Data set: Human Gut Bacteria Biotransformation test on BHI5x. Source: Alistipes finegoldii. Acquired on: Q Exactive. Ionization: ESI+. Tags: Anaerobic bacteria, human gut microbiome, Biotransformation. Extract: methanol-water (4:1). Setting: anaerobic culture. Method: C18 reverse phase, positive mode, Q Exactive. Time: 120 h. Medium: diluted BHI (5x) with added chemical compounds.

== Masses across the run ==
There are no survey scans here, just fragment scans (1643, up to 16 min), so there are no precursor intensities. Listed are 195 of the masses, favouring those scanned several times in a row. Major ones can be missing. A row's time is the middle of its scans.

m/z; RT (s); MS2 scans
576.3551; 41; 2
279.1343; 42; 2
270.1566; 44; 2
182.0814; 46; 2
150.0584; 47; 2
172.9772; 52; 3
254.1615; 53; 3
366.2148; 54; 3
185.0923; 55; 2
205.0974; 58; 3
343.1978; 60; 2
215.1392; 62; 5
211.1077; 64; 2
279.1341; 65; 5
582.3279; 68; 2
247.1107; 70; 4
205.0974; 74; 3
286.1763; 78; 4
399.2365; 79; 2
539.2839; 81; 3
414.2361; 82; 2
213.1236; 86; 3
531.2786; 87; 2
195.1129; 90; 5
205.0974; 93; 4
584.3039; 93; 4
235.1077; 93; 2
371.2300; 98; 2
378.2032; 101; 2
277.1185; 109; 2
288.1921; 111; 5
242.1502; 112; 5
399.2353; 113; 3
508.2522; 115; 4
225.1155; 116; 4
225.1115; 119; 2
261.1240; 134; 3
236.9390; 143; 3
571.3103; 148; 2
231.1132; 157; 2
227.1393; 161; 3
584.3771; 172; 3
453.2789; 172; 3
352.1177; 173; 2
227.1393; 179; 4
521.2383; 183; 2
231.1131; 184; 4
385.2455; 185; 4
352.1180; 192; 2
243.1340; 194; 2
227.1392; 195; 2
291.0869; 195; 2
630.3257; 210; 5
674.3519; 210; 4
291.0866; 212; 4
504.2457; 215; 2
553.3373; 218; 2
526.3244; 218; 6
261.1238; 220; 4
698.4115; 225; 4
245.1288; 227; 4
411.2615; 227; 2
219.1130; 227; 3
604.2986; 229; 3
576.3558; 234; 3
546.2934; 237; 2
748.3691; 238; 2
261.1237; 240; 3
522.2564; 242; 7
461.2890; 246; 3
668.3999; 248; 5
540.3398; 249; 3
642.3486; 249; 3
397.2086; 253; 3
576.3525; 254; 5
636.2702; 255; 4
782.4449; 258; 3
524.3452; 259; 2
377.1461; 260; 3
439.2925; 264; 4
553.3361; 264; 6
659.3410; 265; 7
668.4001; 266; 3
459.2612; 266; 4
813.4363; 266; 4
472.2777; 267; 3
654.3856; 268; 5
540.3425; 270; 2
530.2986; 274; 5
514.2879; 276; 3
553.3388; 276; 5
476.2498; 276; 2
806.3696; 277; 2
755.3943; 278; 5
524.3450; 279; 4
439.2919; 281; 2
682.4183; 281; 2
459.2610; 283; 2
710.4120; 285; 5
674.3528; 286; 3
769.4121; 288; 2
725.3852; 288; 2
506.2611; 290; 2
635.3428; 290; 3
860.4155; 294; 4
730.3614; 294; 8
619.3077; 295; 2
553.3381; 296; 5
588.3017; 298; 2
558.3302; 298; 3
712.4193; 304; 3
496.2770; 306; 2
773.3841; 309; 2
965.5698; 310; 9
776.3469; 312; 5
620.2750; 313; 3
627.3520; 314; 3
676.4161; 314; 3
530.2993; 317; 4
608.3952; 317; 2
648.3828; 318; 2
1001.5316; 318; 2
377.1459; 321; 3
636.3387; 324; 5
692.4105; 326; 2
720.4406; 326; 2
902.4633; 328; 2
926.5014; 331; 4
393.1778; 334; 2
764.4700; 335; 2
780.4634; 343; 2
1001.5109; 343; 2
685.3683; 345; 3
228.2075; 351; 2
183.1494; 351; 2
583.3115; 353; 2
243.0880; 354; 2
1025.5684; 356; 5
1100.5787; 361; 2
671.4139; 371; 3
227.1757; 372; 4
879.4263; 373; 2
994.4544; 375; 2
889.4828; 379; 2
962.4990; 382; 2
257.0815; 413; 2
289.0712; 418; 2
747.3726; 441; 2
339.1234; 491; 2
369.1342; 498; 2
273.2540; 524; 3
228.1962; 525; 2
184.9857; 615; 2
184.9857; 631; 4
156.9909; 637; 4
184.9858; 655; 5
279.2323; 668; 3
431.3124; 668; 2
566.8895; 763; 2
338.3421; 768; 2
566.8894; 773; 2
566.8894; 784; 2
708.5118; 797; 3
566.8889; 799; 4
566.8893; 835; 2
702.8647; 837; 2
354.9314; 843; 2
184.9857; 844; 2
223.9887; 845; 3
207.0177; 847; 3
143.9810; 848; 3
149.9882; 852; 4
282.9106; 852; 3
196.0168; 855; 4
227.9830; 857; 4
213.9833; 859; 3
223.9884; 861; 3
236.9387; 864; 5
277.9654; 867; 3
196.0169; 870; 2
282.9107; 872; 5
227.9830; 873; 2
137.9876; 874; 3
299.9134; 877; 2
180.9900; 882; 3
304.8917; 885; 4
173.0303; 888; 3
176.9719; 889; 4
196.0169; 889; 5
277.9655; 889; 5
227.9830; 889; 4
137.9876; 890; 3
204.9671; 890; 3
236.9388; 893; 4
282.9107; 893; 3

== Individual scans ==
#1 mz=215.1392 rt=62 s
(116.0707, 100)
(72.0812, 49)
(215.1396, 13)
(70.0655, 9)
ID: C10H18N2O3, seen as [M+H]+. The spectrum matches Valylproline, CC(C)C(N)C(=O)N1CCCC1C(=O)O (MSI level 2).
Peak formulas, by exact mass: 70.0655 = C4H8N+ pyrrolinium (proline/pyrrolidine immonium); 72.0812 = C4H10N+ valine immonium; 116.0707 = C5H10NO2+ (loss of C5H9NO); 215.1396 = precursor

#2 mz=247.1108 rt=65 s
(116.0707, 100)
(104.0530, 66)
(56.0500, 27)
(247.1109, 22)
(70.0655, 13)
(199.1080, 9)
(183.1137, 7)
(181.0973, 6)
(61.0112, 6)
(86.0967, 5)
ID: [M+H]+ of C10H18N2O3S; probably Methionylproline, CSCCC(N)C(=O)N1CCCC1C(=O)O or a near isomer. Likely class: Carboxylic acids and derivatives.
Peak formulas, by exact mass: 56.0500 = C3H6N+; 61.0112 = C2H5S+; 70.0655 = C4H8N+; 86.0967 = C5H12N+; 104.0530 = C4H10NS+; 116.0707 = C5H10NO2+; 181.0973 = C9H13N2O2+; 183.1137 = C9H15N2O2+ (loss of CH4OS); 199.1080 = C9H15N2O3+ (loss of CH4S); 247.1109 = precursor

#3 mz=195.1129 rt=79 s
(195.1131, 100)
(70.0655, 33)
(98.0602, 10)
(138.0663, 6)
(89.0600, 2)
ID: Tentatively O=C1C2CCCN2C(=O)C2CCCN12 or a related isomer (C10H14N2O2, [M+H]+). Likely class: Carboxylic acids and derivatives.
Peak formulas, by exact mass: 70.0655 = C4H8N+; 98.0602 = C5H8NO+ (loss of C5H7NO); 195.1131 = precursor

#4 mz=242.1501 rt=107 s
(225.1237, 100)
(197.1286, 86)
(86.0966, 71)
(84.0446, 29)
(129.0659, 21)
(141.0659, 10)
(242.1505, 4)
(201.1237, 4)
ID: Tentatively CC(C)CC1NC(=O)C(CCC(N)=O)NC1=O or a related isomer (C11H19N3O3, [M+H]+). Likely class: Carboxylic acids and derivatives.
Peak formulas, by exact mass: 84.0446 = C4H6NO+; 86.0966 = C5H12N+; 129.0659 = C5H9N2O2+; 141.0659 = C6H9N2O2+; 197.1286 = C10H17N2O2+ (loss of CH3NO); 201.1237 = C9H17N2O3+ (loss of C2H3N); 225.1237 = C11H17N2O3+ (loss of NH3); 242.1505 = precursor

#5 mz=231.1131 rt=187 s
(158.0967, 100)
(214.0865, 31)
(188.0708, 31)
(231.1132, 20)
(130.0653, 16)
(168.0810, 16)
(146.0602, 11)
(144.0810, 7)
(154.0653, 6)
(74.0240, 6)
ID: C13H14N2O2, seen as [M+H]+. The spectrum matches Tetrahydroharman-3-carboxylic acid, C1(C(=O)O)Cc2c([nH]c3ccccc23)C(C)N1 (MSI level 2). Stereochemistry is not determined.
Peak formulas, by exact mass: 74.0240 = C2H4NO2+; 130.0653 = C9H8N+ indolylmethyl (quinolinium); 144.0810 = C10H10N+ (loss of C3H5NO2); 146.0602 = C9H8NO+ (loss of C4H7NO); 154.0653 = C11H8N+ (loss of C2H7NO2); 158.0967 = C11H12N+ (loss of C2H3NO2); 168.0810 = C12H10N+ (loss of CH5NO2); 188.0708 = C11H10NO2+ (loss of C2H5N); 214.0865 = C13H12NO2+ (loss of NH3); 231.1132 = precursor

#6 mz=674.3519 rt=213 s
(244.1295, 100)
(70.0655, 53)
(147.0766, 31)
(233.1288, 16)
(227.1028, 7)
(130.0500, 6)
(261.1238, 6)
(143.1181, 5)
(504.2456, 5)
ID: Tentatively CC(N)C(=O)NC(C(=O)N1CCCC1C(=O)NC(Cc1ccc(O)cc1)C(=O)N1CCCC1C(=O)NC(CCC(N)=O)C(=O)O)C(C)C or a related isomer (C32H47N7O9, [M+H]+). Likely class: Carboxylic acids and derivatives.
Peak formulas, by exact mass: 70.0655 = C4H8N+; 130.0500 = C5H8NO3+; 143.1181 = C7H15N2O+; 147.0766 = C5H11N2O3+; 227.1028 = C10H15N2O4+; 233.1288 = C13H17N2O2+; 244.1295 = C10H18N3O4+; 261.1238 = C14H17N2O3+; 504.2456 = C24H34N5O7+
Candidates for C32H47N7O9 [M+H]+, with the chance of each: CC(N)C(=O)NC(C(=O)N1CCCC1C(=O)NC(Cc1ccc(O)cc1)C(=O)N1CCCC1C(=O)NC(CCC(N)=O)C(=O)O)C(C)C: 0.47; something else: 0.53

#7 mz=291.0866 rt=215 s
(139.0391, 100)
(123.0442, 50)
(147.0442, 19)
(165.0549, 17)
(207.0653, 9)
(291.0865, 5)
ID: C15H14O6, seen as [M+H]+. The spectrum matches epicatechin, Oc1cc(O)c2c(c1)OC(c1ccc(O)c(O)c1)C(O)C2 (MSI level 2). The isomer 3`,4,4`,5,7-Pentahydroxyflavan (Oc1cc(O)c2c(c1)OC(c1ccc(O)c(O)c1)CC2O) fits about as well.
Peak formulas, by exact mass: 123.0442 = C7H7O2+; 139.0391 = C7H7O3+; 147.0442 = C9H7O2+; 165.0549 = C9H9O3+; 207.0653 = C11H11O4+ (loss of C4H4O2); 291.0865 = precursor

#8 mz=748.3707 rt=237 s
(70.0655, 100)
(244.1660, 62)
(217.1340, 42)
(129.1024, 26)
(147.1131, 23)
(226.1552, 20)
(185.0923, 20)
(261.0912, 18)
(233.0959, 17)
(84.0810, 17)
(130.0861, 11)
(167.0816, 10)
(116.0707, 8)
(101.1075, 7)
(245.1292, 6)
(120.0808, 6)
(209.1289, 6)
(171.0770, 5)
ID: [M+H]+ of C35H53N7O9S; probably CSCCC(NC(=O)C(N)CCC(=O)O)C(=O)N1CCCC1C(=O)NC(Cc1ccccc1)C(=O)N1CCCC1C(=O)NC(CCCCN)C(=O)O or a near isomer. Likely class: Polypeptides.
Peak formulas, by exact mass: 70.0655 = C4H8N+; 84.0810 = C5H10N+; 101.1075 = C5H13N2+; 116.0707 = C5H10NO2+; 120.0808 = C8H10N+; 129.1024 = C6H13N2O+; 130.0861 = C6H12NO2+; 147.1131 = C6H15N2O2+; 167.0816 = C8H11N2O2+; 171.0770 = C7H11N2O3+; 185.0923 = C8H13N2O3+; 209.1289 = C11H17N2O2+; 217.1340 = C13H17N2O+; 226.1552 = C11H20N3O2+; 244.1660 = C11H22N3O3+; 245.1292 = C14H17N2O2+

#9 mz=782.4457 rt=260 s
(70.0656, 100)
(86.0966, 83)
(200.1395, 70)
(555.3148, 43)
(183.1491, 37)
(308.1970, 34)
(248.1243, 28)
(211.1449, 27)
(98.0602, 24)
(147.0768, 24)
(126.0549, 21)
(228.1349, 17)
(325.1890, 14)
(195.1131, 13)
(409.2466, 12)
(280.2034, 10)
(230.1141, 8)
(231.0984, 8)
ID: Tentatively CCC(C)C(NC(=O)C(N)CC(N)=O)C(=O)N1CCCC1C(=O)N1CCCC1C(=O)NC(CC(C)C)C(=O)NC(C(=O)NC(CCC(N)=O)C(=O)O)C(C)O or a related isomer (C35H59N9O11, [M+H]+). Likely class: Polypeptides.
Peak formulas, by exact mass: 70.0656 = C4H8N+; 86.0966 = C5H12N+; 98.0602 = C5H8NO+; 126.0549 = C6H8NO2+; 147.0768 = C5H11N2O3+; 183.1491 = C10H19N2O+; 195.1131 = C10H15N2O2+; 200.1395 = C9H18N3O2+; 211.1449 = C11H19N2O2+; 228.1349 = C10H18N3O3+; 230.1141 = C9H16N3O4+; 248.1243 = C9H18N3O5+; 308.1970 = C16H26N3O3+; 325.1890 = C16H21N8+; 409.2466 = C21H29N8O+; 555.3148 = C25H43N6O8+
Candidates for C35H59N9O11 [M+H]+, with the chance of each: CCC(C)C(NC(=O)C(N)CC(N)=O)C(=O)N1CCCC1C(=O)N1CCCC1C(=O)NC(CC(C)C)C(=O)NC(C(=O)NC(CCC(N)=O)C(=O)O)C(C)O: 0.43; something else: 0.57

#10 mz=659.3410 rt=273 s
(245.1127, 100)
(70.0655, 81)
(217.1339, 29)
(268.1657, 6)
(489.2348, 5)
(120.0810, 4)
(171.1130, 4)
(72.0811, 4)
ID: Tentatively CC(NC(=O)C(N)C(C)C)C(=O)N1CCCC1C(=O)NC(Cc1ccccc1)C(=O)N1CCCC1C(=O)NC(CCC(=O)O)C(=O)O or a related isomer (C32H46N6O9, [M+H]+). Likely class: Carboxylic acids and derivatives.
Peak formulas, by exact mass: 70.0655 = C4H8N+; 72.0811 = C4H10N+; 120.0810 = C8H10N+; 171.1130 = C8H15N2O2+; 217.1339 = C13H17N2O+; 245.1127 = C10H17N2O5+; 268.1657 = C13H22N3O3+; 489.2348 = C24H33N4O7+

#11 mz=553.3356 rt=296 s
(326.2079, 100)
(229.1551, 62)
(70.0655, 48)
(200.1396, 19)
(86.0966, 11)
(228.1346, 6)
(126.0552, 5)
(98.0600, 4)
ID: Tentatively CCC(C)C(NC(=O)C(N)CC(N)=O)C(=O)N1CCCC1C(=O)N1CCCC1C(=O)NC(CC(C)C)C(=O)O or a related isomer (C26H44N6O7, [M+H]+). Likely class: Polypeptides. A better scan would help confirm this.
Peak formulas, by exact mass: 70.0655 = C4H8N+; 86.0966 = C5H12N+; 98.0600 = C5H8NO+; 126.0552 = C6H8NO2+; 200.1396 = C9H18N3O2+; 228.1346 = C10H18N3O3+; 229.1551 = C11H21N2O3+; 326.2079 = C16H28N3O4+

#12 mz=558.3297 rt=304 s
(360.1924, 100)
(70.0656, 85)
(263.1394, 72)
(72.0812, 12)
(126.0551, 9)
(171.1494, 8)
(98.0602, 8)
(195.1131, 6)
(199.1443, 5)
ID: [M+H]+ of C29H43N5O6; probably CC(C)C(N)C(=O)NC(C(=O)N1CCCC1C(=O)N1CCCC1C(=O)NC(Cc1ccccc1)C(=O)O)C(C)C or a near isomer. Likely class: Polypeptides.
Peak formulas, by exact mass: 70.0656 = C4H8N+; 72.0812 = C4H10N+; 98.0602 = C5H8NO+; 126.0551 = C6H8NO2+; 171.1494 = C9H19N2O+; 195.1131 = C10H15N2O2+; 199.1443 = C10H19N2O2+; 263.1394 = C14H19N2O3+; 360.1924 = C19H26N3O4+

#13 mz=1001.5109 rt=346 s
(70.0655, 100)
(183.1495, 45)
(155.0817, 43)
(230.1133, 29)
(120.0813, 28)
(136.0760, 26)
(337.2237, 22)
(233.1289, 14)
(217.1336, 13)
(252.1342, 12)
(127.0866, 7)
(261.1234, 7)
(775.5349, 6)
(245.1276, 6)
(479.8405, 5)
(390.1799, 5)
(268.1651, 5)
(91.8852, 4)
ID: Tentatively CCC(C)C(NC(=O)C1CCCN1C(=O)CNC(=O)C1CCCN1C(=O)C(Cc1ccccc1)NC(=O)C1CCCN1C(=O)C(N)Cc1ccc(O)cc1)C(=O)N1CCCC1C(=O)NC(CC(N)=O)C(=O)O or a related isomer (C50H68N10O12, [M+H]+).
Peak formulas, by exact mass: 70.0655 = C4H8N+; 120.0813 = C8H10N+; 127.0866 = C6H11N2O+; 136.0760 = C8H10NO+; 155.0817 = C7H11N2O2+; 183.1495 = C10H19N2O+; 217.1336 = C13H17N2O+; 230.1133 = C9H16N3O4+; 233.1289 = C13H17N2O2+; 252.1342 = C12H18N3O3+; 261.1234 = C14H17N2O3+; 268.1651 = C13H22N3O3+; 337.2237 = C17H29N4O3+; 390.1799 = C19H20N9O+
Candidates for C50H68N10O12 [M+H]+, with the chance of each: CCC(C)C(NC(=O)C1CCCN1C(=O)CNC(=O)C1CCCN1C(=O)C(Cc1ccccc1)NC(=O)C1CCCN1C(=O)C(N)Cc1ccc(O)cc1)C(=O)N1CCCC1C(=O)NC(CC(N)=O)C(=O)O: 0.41; something else: 0.59

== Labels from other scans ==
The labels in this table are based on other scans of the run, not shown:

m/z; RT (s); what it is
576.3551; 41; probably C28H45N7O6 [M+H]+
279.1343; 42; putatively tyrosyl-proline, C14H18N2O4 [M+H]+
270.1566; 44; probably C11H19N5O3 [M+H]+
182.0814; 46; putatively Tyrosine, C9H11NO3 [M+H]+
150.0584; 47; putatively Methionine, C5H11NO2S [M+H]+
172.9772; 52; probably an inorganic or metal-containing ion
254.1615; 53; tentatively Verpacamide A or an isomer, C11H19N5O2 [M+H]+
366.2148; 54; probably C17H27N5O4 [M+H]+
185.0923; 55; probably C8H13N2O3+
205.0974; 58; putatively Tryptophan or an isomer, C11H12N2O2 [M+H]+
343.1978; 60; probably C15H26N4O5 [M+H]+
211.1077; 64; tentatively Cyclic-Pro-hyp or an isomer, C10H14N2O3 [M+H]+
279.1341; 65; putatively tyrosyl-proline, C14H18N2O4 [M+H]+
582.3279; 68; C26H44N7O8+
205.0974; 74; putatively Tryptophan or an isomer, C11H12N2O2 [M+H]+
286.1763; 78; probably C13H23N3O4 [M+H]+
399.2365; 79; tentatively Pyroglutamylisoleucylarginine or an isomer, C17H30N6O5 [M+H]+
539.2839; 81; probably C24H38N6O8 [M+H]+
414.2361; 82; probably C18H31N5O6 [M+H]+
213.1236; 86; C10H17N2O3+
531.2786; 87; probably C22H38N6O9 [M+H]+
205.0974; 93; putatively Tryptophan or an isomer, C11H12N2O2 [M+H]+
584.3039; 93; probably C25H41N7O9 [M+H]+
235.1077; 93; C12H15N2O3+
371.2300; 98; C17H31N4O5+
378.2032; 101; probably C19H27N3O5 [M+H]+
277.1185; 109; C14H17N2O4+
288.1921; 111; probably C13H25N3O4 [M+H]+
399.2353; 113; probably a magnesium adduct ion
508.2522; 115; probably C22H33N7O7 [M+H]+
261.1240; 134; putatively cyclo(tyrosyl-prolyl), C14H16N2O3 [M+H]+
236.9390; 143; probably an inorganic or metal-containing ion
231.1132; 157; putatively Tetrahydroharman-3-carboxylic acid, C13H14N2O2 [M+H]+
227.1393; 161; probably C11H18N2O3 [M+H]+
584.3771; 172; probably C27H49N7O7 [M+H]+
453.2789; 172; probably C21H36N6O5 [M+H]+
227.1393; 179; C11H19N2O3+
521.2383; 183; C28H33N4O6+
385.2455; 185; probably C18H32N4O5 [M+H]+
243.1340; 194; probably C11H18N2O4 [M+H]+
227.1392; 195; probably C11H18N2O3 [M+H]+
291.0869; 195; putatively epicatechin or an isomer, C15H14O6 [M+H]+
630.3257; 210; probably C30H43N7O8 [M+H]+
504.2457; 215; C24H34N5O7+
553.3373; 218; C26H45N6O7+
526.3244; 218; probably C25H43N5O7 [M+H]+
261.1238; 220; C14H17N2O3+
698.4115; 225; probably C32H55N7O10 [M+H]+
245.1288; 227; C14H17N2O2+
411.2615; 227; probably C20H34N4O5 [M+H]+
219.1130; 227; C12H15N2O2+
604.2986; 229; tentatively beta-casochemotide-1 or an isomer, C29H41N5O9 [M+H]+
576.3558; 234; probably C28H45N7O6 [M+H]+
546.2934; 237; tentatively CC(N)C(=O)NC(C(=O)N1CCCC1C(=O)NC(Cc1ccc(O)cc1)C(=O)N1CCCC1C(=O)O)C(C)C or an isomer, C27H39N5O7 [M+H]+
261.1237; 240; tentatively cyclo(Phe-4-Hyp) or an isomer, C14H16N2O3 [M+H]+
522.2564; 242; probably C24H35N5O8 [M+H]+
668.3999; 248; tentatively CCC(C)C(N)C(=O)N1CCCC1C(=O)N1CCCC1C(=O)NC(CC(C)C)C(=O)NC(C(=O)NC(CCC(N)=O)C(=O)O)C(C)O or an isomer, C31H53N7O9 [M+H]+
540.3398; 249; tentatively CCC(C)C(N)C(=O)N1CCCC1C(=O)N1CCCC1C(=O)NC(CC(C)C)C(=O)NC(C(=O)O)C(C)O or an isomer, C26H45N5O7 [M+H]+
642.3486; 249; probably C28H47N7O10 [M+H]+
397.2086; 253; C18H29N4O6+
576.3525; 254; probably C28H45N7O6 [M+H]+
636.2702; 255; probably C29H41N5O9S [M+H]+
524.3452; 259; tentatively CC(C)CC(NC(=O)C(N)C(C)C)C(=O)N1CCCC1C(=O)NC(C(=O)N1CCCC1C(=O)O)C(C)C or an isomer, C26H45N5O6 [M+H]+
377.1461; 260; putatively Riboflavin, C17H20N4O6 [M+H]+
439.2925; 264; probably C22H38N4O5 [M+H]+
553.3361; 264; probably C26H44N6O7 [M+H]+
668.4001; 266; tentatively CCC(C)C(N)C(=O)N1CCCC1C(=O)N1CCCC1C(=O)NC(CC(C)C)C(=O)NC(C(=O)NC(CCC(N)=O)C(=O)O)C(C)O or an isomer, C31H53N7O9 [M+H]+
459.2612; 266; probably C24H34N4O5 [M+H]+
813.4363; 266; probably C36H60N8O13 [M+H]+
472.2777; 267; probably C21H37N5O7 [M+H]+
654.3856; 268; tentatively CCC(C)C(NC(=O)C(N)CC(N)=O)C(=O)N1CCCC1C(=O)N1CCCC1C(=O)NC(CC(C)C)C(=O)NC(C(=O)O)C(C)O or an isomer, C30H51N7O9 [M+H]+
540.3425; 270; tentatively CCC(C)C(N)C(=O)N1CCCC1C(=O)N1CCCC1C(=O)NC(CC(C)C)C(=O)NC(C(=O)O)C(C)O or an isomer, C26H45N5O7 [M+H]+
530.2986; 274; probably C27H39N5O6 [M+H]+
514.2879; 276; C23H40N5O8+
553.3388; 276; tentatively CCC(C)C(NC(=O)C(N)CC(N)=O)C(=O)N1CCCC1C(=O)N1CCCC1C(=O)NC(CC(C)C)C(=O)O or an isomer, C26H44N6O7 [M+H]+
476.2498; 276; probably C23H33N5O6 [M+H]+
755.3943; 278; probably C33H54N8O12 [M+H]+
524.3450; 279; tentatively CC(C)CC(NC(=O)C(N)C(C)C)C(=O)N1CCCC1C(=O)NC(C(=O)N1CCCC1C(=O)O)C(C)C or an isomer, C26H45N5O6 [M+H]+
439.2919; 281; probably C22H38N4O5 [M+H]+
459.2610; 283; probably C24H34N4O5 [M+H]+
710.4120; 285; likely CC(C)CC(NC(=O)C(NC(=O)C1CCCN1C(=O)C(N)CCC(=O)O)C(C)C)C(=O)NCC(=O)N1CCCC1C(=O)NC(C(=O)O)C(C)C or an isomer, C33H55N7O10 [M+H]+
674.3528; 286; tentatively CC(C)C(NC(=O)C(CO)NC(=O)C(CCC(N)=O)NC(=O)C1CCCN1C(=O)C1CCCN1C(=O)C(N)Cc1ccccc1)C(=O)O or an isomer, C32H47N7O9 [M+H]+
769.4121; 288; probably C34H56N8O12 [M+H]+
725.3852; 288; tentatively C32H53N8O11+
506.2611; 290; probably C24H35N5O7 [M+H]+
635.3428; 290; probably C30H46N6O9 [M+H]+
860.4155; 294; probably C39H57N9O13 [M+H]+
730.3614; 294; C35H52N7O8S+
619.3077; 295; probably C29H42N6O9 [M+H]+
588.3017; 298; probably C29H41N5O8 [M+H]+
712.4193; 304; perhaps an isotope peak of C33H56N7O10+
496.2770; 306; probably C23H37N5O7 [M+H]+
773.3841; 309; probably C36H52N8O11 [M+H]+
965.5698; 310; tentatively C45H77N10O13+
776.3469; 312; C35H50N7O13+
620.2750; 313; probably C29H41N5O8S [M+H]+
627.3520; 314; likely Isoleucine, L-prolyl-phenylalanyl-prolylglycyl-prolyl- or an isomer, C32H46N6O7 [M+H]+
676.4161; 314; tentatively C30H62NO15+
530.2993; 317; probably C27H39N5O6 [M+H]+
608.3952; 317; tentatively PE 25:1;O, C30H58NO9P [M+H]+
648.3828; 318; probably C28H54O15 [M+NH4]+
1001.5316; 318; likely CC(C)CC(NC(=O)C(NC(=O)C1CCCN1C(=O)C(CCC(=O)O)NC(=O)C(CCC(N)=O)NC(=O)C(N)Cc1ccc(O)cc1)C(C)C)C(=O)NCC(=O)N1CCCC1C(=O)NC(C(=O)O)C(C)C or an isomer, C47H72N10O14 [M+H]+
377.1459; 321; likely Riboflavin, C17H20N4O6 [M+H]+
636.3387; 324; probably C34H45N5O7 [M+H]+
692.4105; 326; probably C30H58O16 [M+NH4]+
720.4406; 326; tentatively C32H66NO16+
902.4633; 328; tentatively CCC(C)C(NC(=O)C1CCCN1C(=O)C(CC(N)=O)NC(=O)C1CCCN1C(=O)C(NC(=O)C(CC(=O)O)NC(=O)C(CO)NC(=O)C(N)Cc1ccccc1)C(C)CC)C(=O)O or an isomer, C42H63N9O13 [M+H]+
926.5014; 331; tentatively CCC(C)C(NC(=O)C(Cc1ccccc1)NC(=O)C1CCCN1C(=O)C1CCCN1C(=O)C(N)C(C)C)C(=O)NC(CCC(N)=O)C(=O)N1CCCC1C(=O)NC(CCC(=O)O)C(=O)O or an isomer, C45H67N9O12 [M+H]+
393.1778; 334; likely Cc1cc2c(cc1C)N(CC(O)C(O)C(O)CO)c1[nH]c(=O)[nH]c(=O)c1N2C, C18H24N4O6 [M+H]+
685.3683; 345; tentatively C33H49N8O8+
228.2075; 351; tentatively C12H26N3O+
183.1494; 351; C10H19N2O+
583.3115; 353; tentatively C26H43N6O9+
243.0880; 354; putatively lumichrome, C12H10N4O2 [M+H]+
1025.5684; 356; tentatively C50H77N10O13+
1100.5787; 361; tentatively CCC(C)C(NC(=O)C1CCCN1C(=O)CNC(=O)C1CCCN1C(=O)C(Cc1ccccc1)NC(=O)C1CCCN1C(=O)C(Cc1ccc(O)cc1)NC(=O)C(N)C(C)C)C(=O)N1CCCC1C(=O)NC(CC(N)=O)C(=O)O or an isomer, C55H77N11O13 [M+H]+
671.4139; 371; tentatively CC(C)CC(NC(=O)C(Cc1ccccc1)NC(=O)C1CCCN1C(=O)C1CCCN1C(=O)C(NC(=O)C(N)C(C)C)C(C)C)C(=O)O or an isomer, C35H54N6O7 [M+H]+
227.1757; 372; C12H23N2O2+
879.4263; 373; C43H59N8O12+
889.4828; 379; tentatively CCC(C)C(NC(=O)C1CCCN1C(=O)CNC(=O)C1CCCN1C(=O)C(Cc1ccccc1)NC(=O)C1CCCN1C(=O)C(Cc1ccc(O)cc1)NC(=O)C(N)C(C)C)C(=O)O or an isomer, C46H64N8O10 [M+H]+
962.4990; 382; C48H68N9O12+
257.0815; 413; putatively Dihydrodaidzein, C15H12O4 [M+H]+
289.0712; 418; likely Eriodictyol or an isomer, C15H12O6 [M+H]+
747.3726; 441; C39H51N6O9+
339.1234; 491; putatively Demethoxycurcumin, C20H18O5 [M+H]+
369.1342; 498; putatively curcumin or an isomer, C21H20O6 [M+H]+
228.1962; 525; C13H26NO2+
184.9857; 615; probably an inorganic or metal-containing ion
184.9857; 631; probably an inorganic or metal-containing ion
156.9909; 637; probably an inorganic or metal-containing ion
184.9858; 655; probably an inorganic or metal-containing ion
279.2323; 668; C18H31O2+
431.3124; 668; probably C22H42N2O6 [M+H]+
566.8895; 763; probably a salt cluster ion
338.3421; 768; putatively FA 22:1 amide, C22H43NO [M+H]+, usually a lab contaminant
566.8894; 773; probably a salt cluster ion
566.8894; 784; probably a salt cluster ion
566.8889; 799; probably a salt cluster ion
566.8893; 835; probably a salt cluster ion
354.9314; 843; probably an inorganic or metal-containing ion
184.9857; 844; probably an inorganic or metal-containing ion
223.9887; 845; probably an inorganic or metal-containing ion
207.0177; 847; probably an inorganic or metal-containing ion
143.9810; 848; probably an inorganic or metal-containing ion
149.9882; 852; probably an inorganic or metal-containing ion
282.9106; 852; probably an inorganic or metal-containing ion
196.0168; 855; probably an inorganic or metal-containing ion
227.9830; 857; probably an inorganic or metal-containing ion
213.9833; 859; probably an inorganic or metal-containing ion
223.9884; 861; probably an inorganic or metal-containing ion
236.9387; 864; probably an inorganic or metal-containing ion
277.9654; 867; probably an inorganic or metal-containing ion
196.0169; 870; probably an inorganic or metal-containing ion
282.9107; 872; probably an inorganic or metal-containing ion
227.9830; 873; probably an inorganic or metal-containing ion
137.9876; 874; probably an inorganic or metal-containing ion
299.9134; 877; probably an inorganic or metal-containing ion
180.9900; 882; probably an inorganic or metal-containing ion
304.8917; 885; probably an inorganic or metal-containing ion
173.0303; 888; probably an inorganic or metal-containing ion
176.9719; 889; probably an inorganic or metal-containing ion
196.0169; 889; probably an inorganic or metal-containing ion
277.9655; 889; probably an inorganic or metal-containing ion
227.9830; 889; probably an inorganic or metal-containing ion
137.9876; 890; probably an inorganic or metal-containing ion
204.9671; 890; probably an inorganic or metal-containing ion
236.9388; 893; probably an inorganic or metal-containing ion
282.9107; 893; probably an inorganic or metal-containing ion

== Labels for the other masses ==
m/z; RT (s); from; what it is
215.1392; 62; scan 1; putatively Valylproline, C10H18N2O3 [M+H]+
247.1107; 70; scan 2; likely Methionylproline or an isomer, C10H18N2O3S [M+H]+
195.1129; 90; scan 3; tentatively O=C1C2CCCN2C(=O)C2CCCN12 or an isomer, C10H14N2O2 [M+H]+
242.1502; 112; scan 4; tentatively CC(C)CC1NC(=O)C(CCC(N)=O)NC1=O or an isomer, C11H19N3O3 [M+H]+
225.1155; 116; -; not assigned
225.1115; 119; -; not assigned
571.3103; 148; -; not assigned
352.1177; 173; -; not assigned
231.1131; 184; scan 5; putatively Tetrahydroharman-3-carboxylic acid, C13H14N2O2 [M+H]+
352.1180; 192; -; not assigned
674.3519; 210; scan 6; tentatively CC(N)C(=O)NC(C(=O)N1CCCC1C(=O)NC(Cc1ccc(O)cc1)C(=O)N1CCCC1C(=O)NC(CCC(N)=O)C(=O)O)C(C)C or an isomer, C32H47N7O9 [M+H]+
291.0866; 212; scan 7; putatively epicatechin or an isomer, C15H14O6 [M+H]+
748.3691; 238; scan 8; likely CSCCC(NC(=O)C(N)CCC(=O)O)C(=O)N1CCCC1C(=O)NC(Cc1ccccc1)C(=O)N1CCCC1C(=O)NC(CCCCN)C(=O)O or an isomer, C35H53N7O9S [M+H]+
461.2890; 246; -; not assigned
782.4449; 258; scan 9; tentatively CCC(C)C(NC(=O)C(N)CC(N)=O)C(=O)N1CCCC1C(=O)N1CCCC1C(=O)NC(CC(C)C)C(=O)NC(C(=O)NC(CCC(N)=O)C(=O)O)C(C)O or an isomer, C35H59N9O11 [M+H]+
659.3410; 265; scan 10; tentatively CC(NC(=O)C(N)C(C)C)C(=O)N1CCCC1C(=O)NC(Cc1ccccc1)C(=O)N1CCCC1C(=O)NC(CCC(=O)O)C(=O)O or an isomer, C32H46N6O9 [M+H]+
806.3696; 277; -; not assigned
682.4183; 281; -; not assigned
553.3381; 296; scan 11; tentatively CCC(C)C(NC(=O)C(N)CC(N)=O)C(=O)N1CCCC1C(=O)N1CCCC1C(=O)NC(CC(C)C)C(=O)O or an isomer, C26H44N6O7 [M+H]+
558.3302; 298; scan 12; likely CC(C)C(N)C(=O)NC(C(=O)N1CCCC1C(=O)N1CCCC1C(=O)NC(Cc1ccccc1)C(=O)O)C(C)C or an isomer, C29H43N5O6 [M+H]+
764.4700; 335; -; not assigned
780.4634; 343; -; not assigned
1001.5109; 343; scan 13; tentatively CCC(C)C(NC(=O)C1CCCN1C(=O)CNC(=O)C1CCCN1C(=O)C(Cc1ccccc1)NC(=O)C1CCCN1C(=O)C(N)Cc1ccc(O)cc1)C(=O)N1CCCC1C(=O)NC(CC(N)=O)C(=O)O or an isomer, C50H68N10O12 [M+H]+
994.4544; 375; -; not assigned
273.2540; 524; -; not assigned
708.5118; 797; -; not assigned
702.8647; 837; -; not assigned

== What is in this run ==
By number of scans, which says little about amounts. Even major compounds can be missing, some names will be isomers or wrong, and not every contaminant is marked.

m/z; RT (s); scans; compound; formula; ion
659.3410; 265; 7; tentatively CC(NC(=O)C(N)C(C)C)C(=O)N1CCCC1C(=O)NC(Cc1ccccc1)C(=O)N1CCCC1C(=O)NC(CCC(=O)O)C(=O)O or an isomer; C32H46N6O9; [M+H]+
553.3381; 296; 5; tentatively CCC(C)C(NC(=O)C(N)CC(N)=O)C(=O)N1CCCC1C(=O)N1CCCC1C(=O)NC(CC(C)C)C(=O)O or an isomer; C26H44N6O7; [M+H]+
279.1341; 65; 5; putatively tyrosyl-proline; C14H18N2O4; [M+H]+
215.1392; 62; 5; putatively Valylproline; C10H18N2O3; [M+H]+
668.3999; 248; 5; tentatively CCC(C)C(N)C(=O)N1CCCC1C(=O)N1CCCC1C(=O)NC(CC(C)C)C(=O)NC(C(=O)NC(CCC(N)=O)C(=O)O)C(C)O or an isomer; C31H53N7O9; [M+H]+
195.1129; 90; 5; tentatively O=C1C2CCCN2C(=O)C2CCCN12 or an isomer; C10H14N2O2; [M+H]+
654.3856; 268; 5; tentatively CCC(C)C(NC(=O)C(N)CC(N)=O)C(=O)N1CCCC1C(=O)N1CCCC1C(=O)NC(CC(C)C)C(=O)NC(C(=O)O)C(C)O or an isomer; C30H51N7O9; [M+H]+
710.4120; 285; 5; likely CC(C)CC(NC(=O)C(NC(=O)C1CCCN1C(=O)C(N)CCC(=O)O)C(C)C)C(=O)NCC(=O)N1CCCC1C(=O)NC(C(=O)O)C(C)C or an isomer; C33H55N7O10; [M+H]+
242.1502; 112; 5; tentatively CC(C)CC1NC(=O)C(CCC(N)=O)NC1=O or an isomer; C11H19N3O3; [M+H]+
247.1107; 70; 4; likely Methionylproline or an isomer; C10H18N2O3S; [M+H]+
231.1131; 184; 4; putatively Tetrahydroharman-3-carboxylic acid; C13H14N2O2; [M+H]+
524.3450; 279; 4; tentatively CC(C)CC(NC(=O)C(N)C(C)C)C(=O)N1CCCC1C(=O)NC(C(=O)N1CCCC1C(=O)O)C(C)C or an isomer; C26H45N5O6; [M+H]+
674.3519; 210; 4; tentatively CC(N)C(=O)NC(C(=O)N1CCCC1C(=O)NC(Cc1ccc(O)cc1)C(=O)N1CCCC1C(=O)NC(CCC(N)=O)C(=O)O)C(C)C or an isomer; C32H47N7O9; [M+H]+
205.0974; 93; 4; putatively Tryptophan or an isomer; C11H12N2O2; [M+H]+
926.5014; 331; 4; tentatively CCC(C)C(NC(=O)C(Cc1ccccc1)NC(=O)C1CCCN1C(=O)C1CCCN1C(=O)C(N)C(C)C)C(=O)NC(CCC(N)=O)C(=O)N1CCCC1C(=O)NC(CCC(=O)O)C(=O)O or an isomer; C45H67N9O12; [M+H]+
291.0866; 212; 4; putatively epicatechin or an isomer; C15H14O6; [M+H]+
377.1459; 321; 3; likely Riboflavin; C17H20N4O6; [M+H]+
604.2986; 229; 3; tentatively beta-casochemotide-1 or an isomer; C29H41N5O9; [M+H]+
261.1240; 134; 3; putatively cyclo(tyrosyl-prolyl); C14H16N2O3; [M+H]+
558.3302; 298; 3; likely CC(C)C(N)C(=O)NC(C(=O)N1CCCC1C(=O)N1CCCC1C(=O)NC(Cc1ccccc1)C(=O)O)C(C)C or an isomer; C29H43N5O6; [M+H]+
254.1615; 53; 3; tentatively Verpacamide A or an isomer; C11H19N5O2; [M+H]+
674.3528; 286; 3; tentatively CC(C)C(NC(=O)C(CO)NC(=O)C(CCC(N)=O)NC(=O)C1CCCN1C(=O)C1CCCN1C(=O)C(N)Cc1ccccc1)C(=O)O or an isomer; C32H47N7O9; [M+H]+
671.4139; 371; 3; tentatively CC(C)CC(NC(=O)C(Cc1ccccc1)NC(=O)C1CCCN1C(=O)C1CCCN1C(=O)C(NC(=O)C(N)C(C)C)C(C)C)C(=O)O or an isomer; C35H54N6O7; [M+H]+
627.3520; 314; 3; likely Isoleucine, L-prolyl-phenylalanyl-prolylglycyl-prolyl- or an isomer; C32H46N6O7; [M+H]+
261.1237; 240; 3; tentatively cyclo(Phe-4-Hyp) or an isomer; C14H16N2O3; [M+H]+
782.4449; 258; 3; tentatively CCC(C)C(NC(=O)C(N)CC(N)=O)C(=O)N1CCCC1C(=O)N1CCCC1C(=O)NC(CC(C)C)C(=O)NC(C(=O)NC(CCC(N)=O)C(=O)O)C(C)O or an isomer; C35H59N9O11; [M+H]+
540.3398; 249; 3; tentatively CCC(C)C(N)C(=O)N1CCCC1C(=O)N1CCCC1C(=O)NC(CC(C)C)C(=O)NC(C(=O)O)C(C)O or an isomer; C26H45N5O7; [M+H]+
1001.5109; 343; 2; tentatively CCC(C)C(NC(=O)C1CCCN1C(=O)CNC(=O)C1CCCN1C(=O)C(Cc1ccccc1)NC(=O)C1CCCN1C(=O)C(N)Cc1ccc(O)cc1)C(=O)N1CCCC1C(=O)NC(CC(N)=O)C(=O)O or an isomer; C50H68N10O12; [M+H]+
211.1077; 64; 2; tentatively Cyclic-Pro-hyp or an isomer; C10H14N2O3; [M+H]+
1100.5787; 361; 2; tentatively CCC(C)C(NC(=O)C1CCCN1C(=O)CNC(=O)C1CCCN1C(=O)C(Cc1ccccc1)NC(=O)C1CCCN1C(=O)C(Cc1ccc(O)cc1)NC(=O)C(N)C(C)C)C(=O)N1CCCC1C(=O)NC(CC(N)=O)C(=O)O or an isomer; C55H77N11O13; [M+H]+
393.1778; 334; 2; likely Cc1cc2c(cc1C)N(CC(O)C(O)C(O)CO)c1[nH]c(=O)[nH]c(=O)c1N2C; C18H24N4O6; [M+H]+
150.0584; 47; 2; putatively Methionine; C5H11NO2S; [M+H]+
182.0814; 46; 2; putatively Tyrosine; C9H11NO3; [M+H]+
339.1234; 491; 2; putatively Demethoxycurcumin; C20H18O5; [M+H]+
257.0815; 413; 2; putatively Dihydrodaidzein; C15H12O4; [M+H]+
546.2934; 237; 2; tentatively CC(N)C(=O)NC(C(=O)N1CCCC1C(=O)NC(Cc1ccc(O)cc1)C(=O)N1CCCC1C(=O)O)C(C)C or an isomer; C27H39N5O7; [M+H]+
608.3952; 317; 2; tentatively PE 25:1;O; C30H58NO9P; [M+H]+
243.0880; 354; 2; putatively lumichrome; C12H10N4O2; [M+H]+
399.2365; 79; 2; tentatively Pyroglutamylisoleucylarginine or an isomer; C17H30N6O5; [M+H]+
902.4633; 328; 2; tentatively CCC(C)C(NC(=O)C1CCCN1C(=O)C(CC(N)=O)NC(=O)C1CCCN1C(=O)C(NC(=O)C(CC(=O)O)NC(=O)C(CO)NC(=O)C(N)Cc1ccccc1)C(C)CC)C(=O)O or an isomer; C42H63N9O13; [M+H]+
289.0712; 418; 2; likely Eriodictyol or an isomer; C15H12O6; [M+H]+
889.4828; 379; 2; tentatively CCC(C)C(NC(=O)C1CCCN1C(=O)CNC(=O)C1CCCN1C(=O)C(Cc1ccccc1)NC(=O)C1CCCN1C(=O)C(Cc1ccc(O)cc1)NC(=O)C(N)C(C)C)C(=O)O or an isomer; C46H64N8O10; [M+H]+
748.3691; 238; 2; likely CSCCC(NC(=O)C(N)CCC(=O)O)C(=O)N1CCCC1C(=O)NC(Cc1ccccc1)C(=O)N1CCCC1C(=O)NC(CCCCN)C(=O)O or an isomer; C35H53N7O9S; [M+H]+
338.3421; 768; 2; putatively FA 22:1 amide, usually a lab contaminant; C22H43NO; [M+H]+
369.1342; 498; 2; putatively curcumin or an isomer; C21H20O6; [M+H]+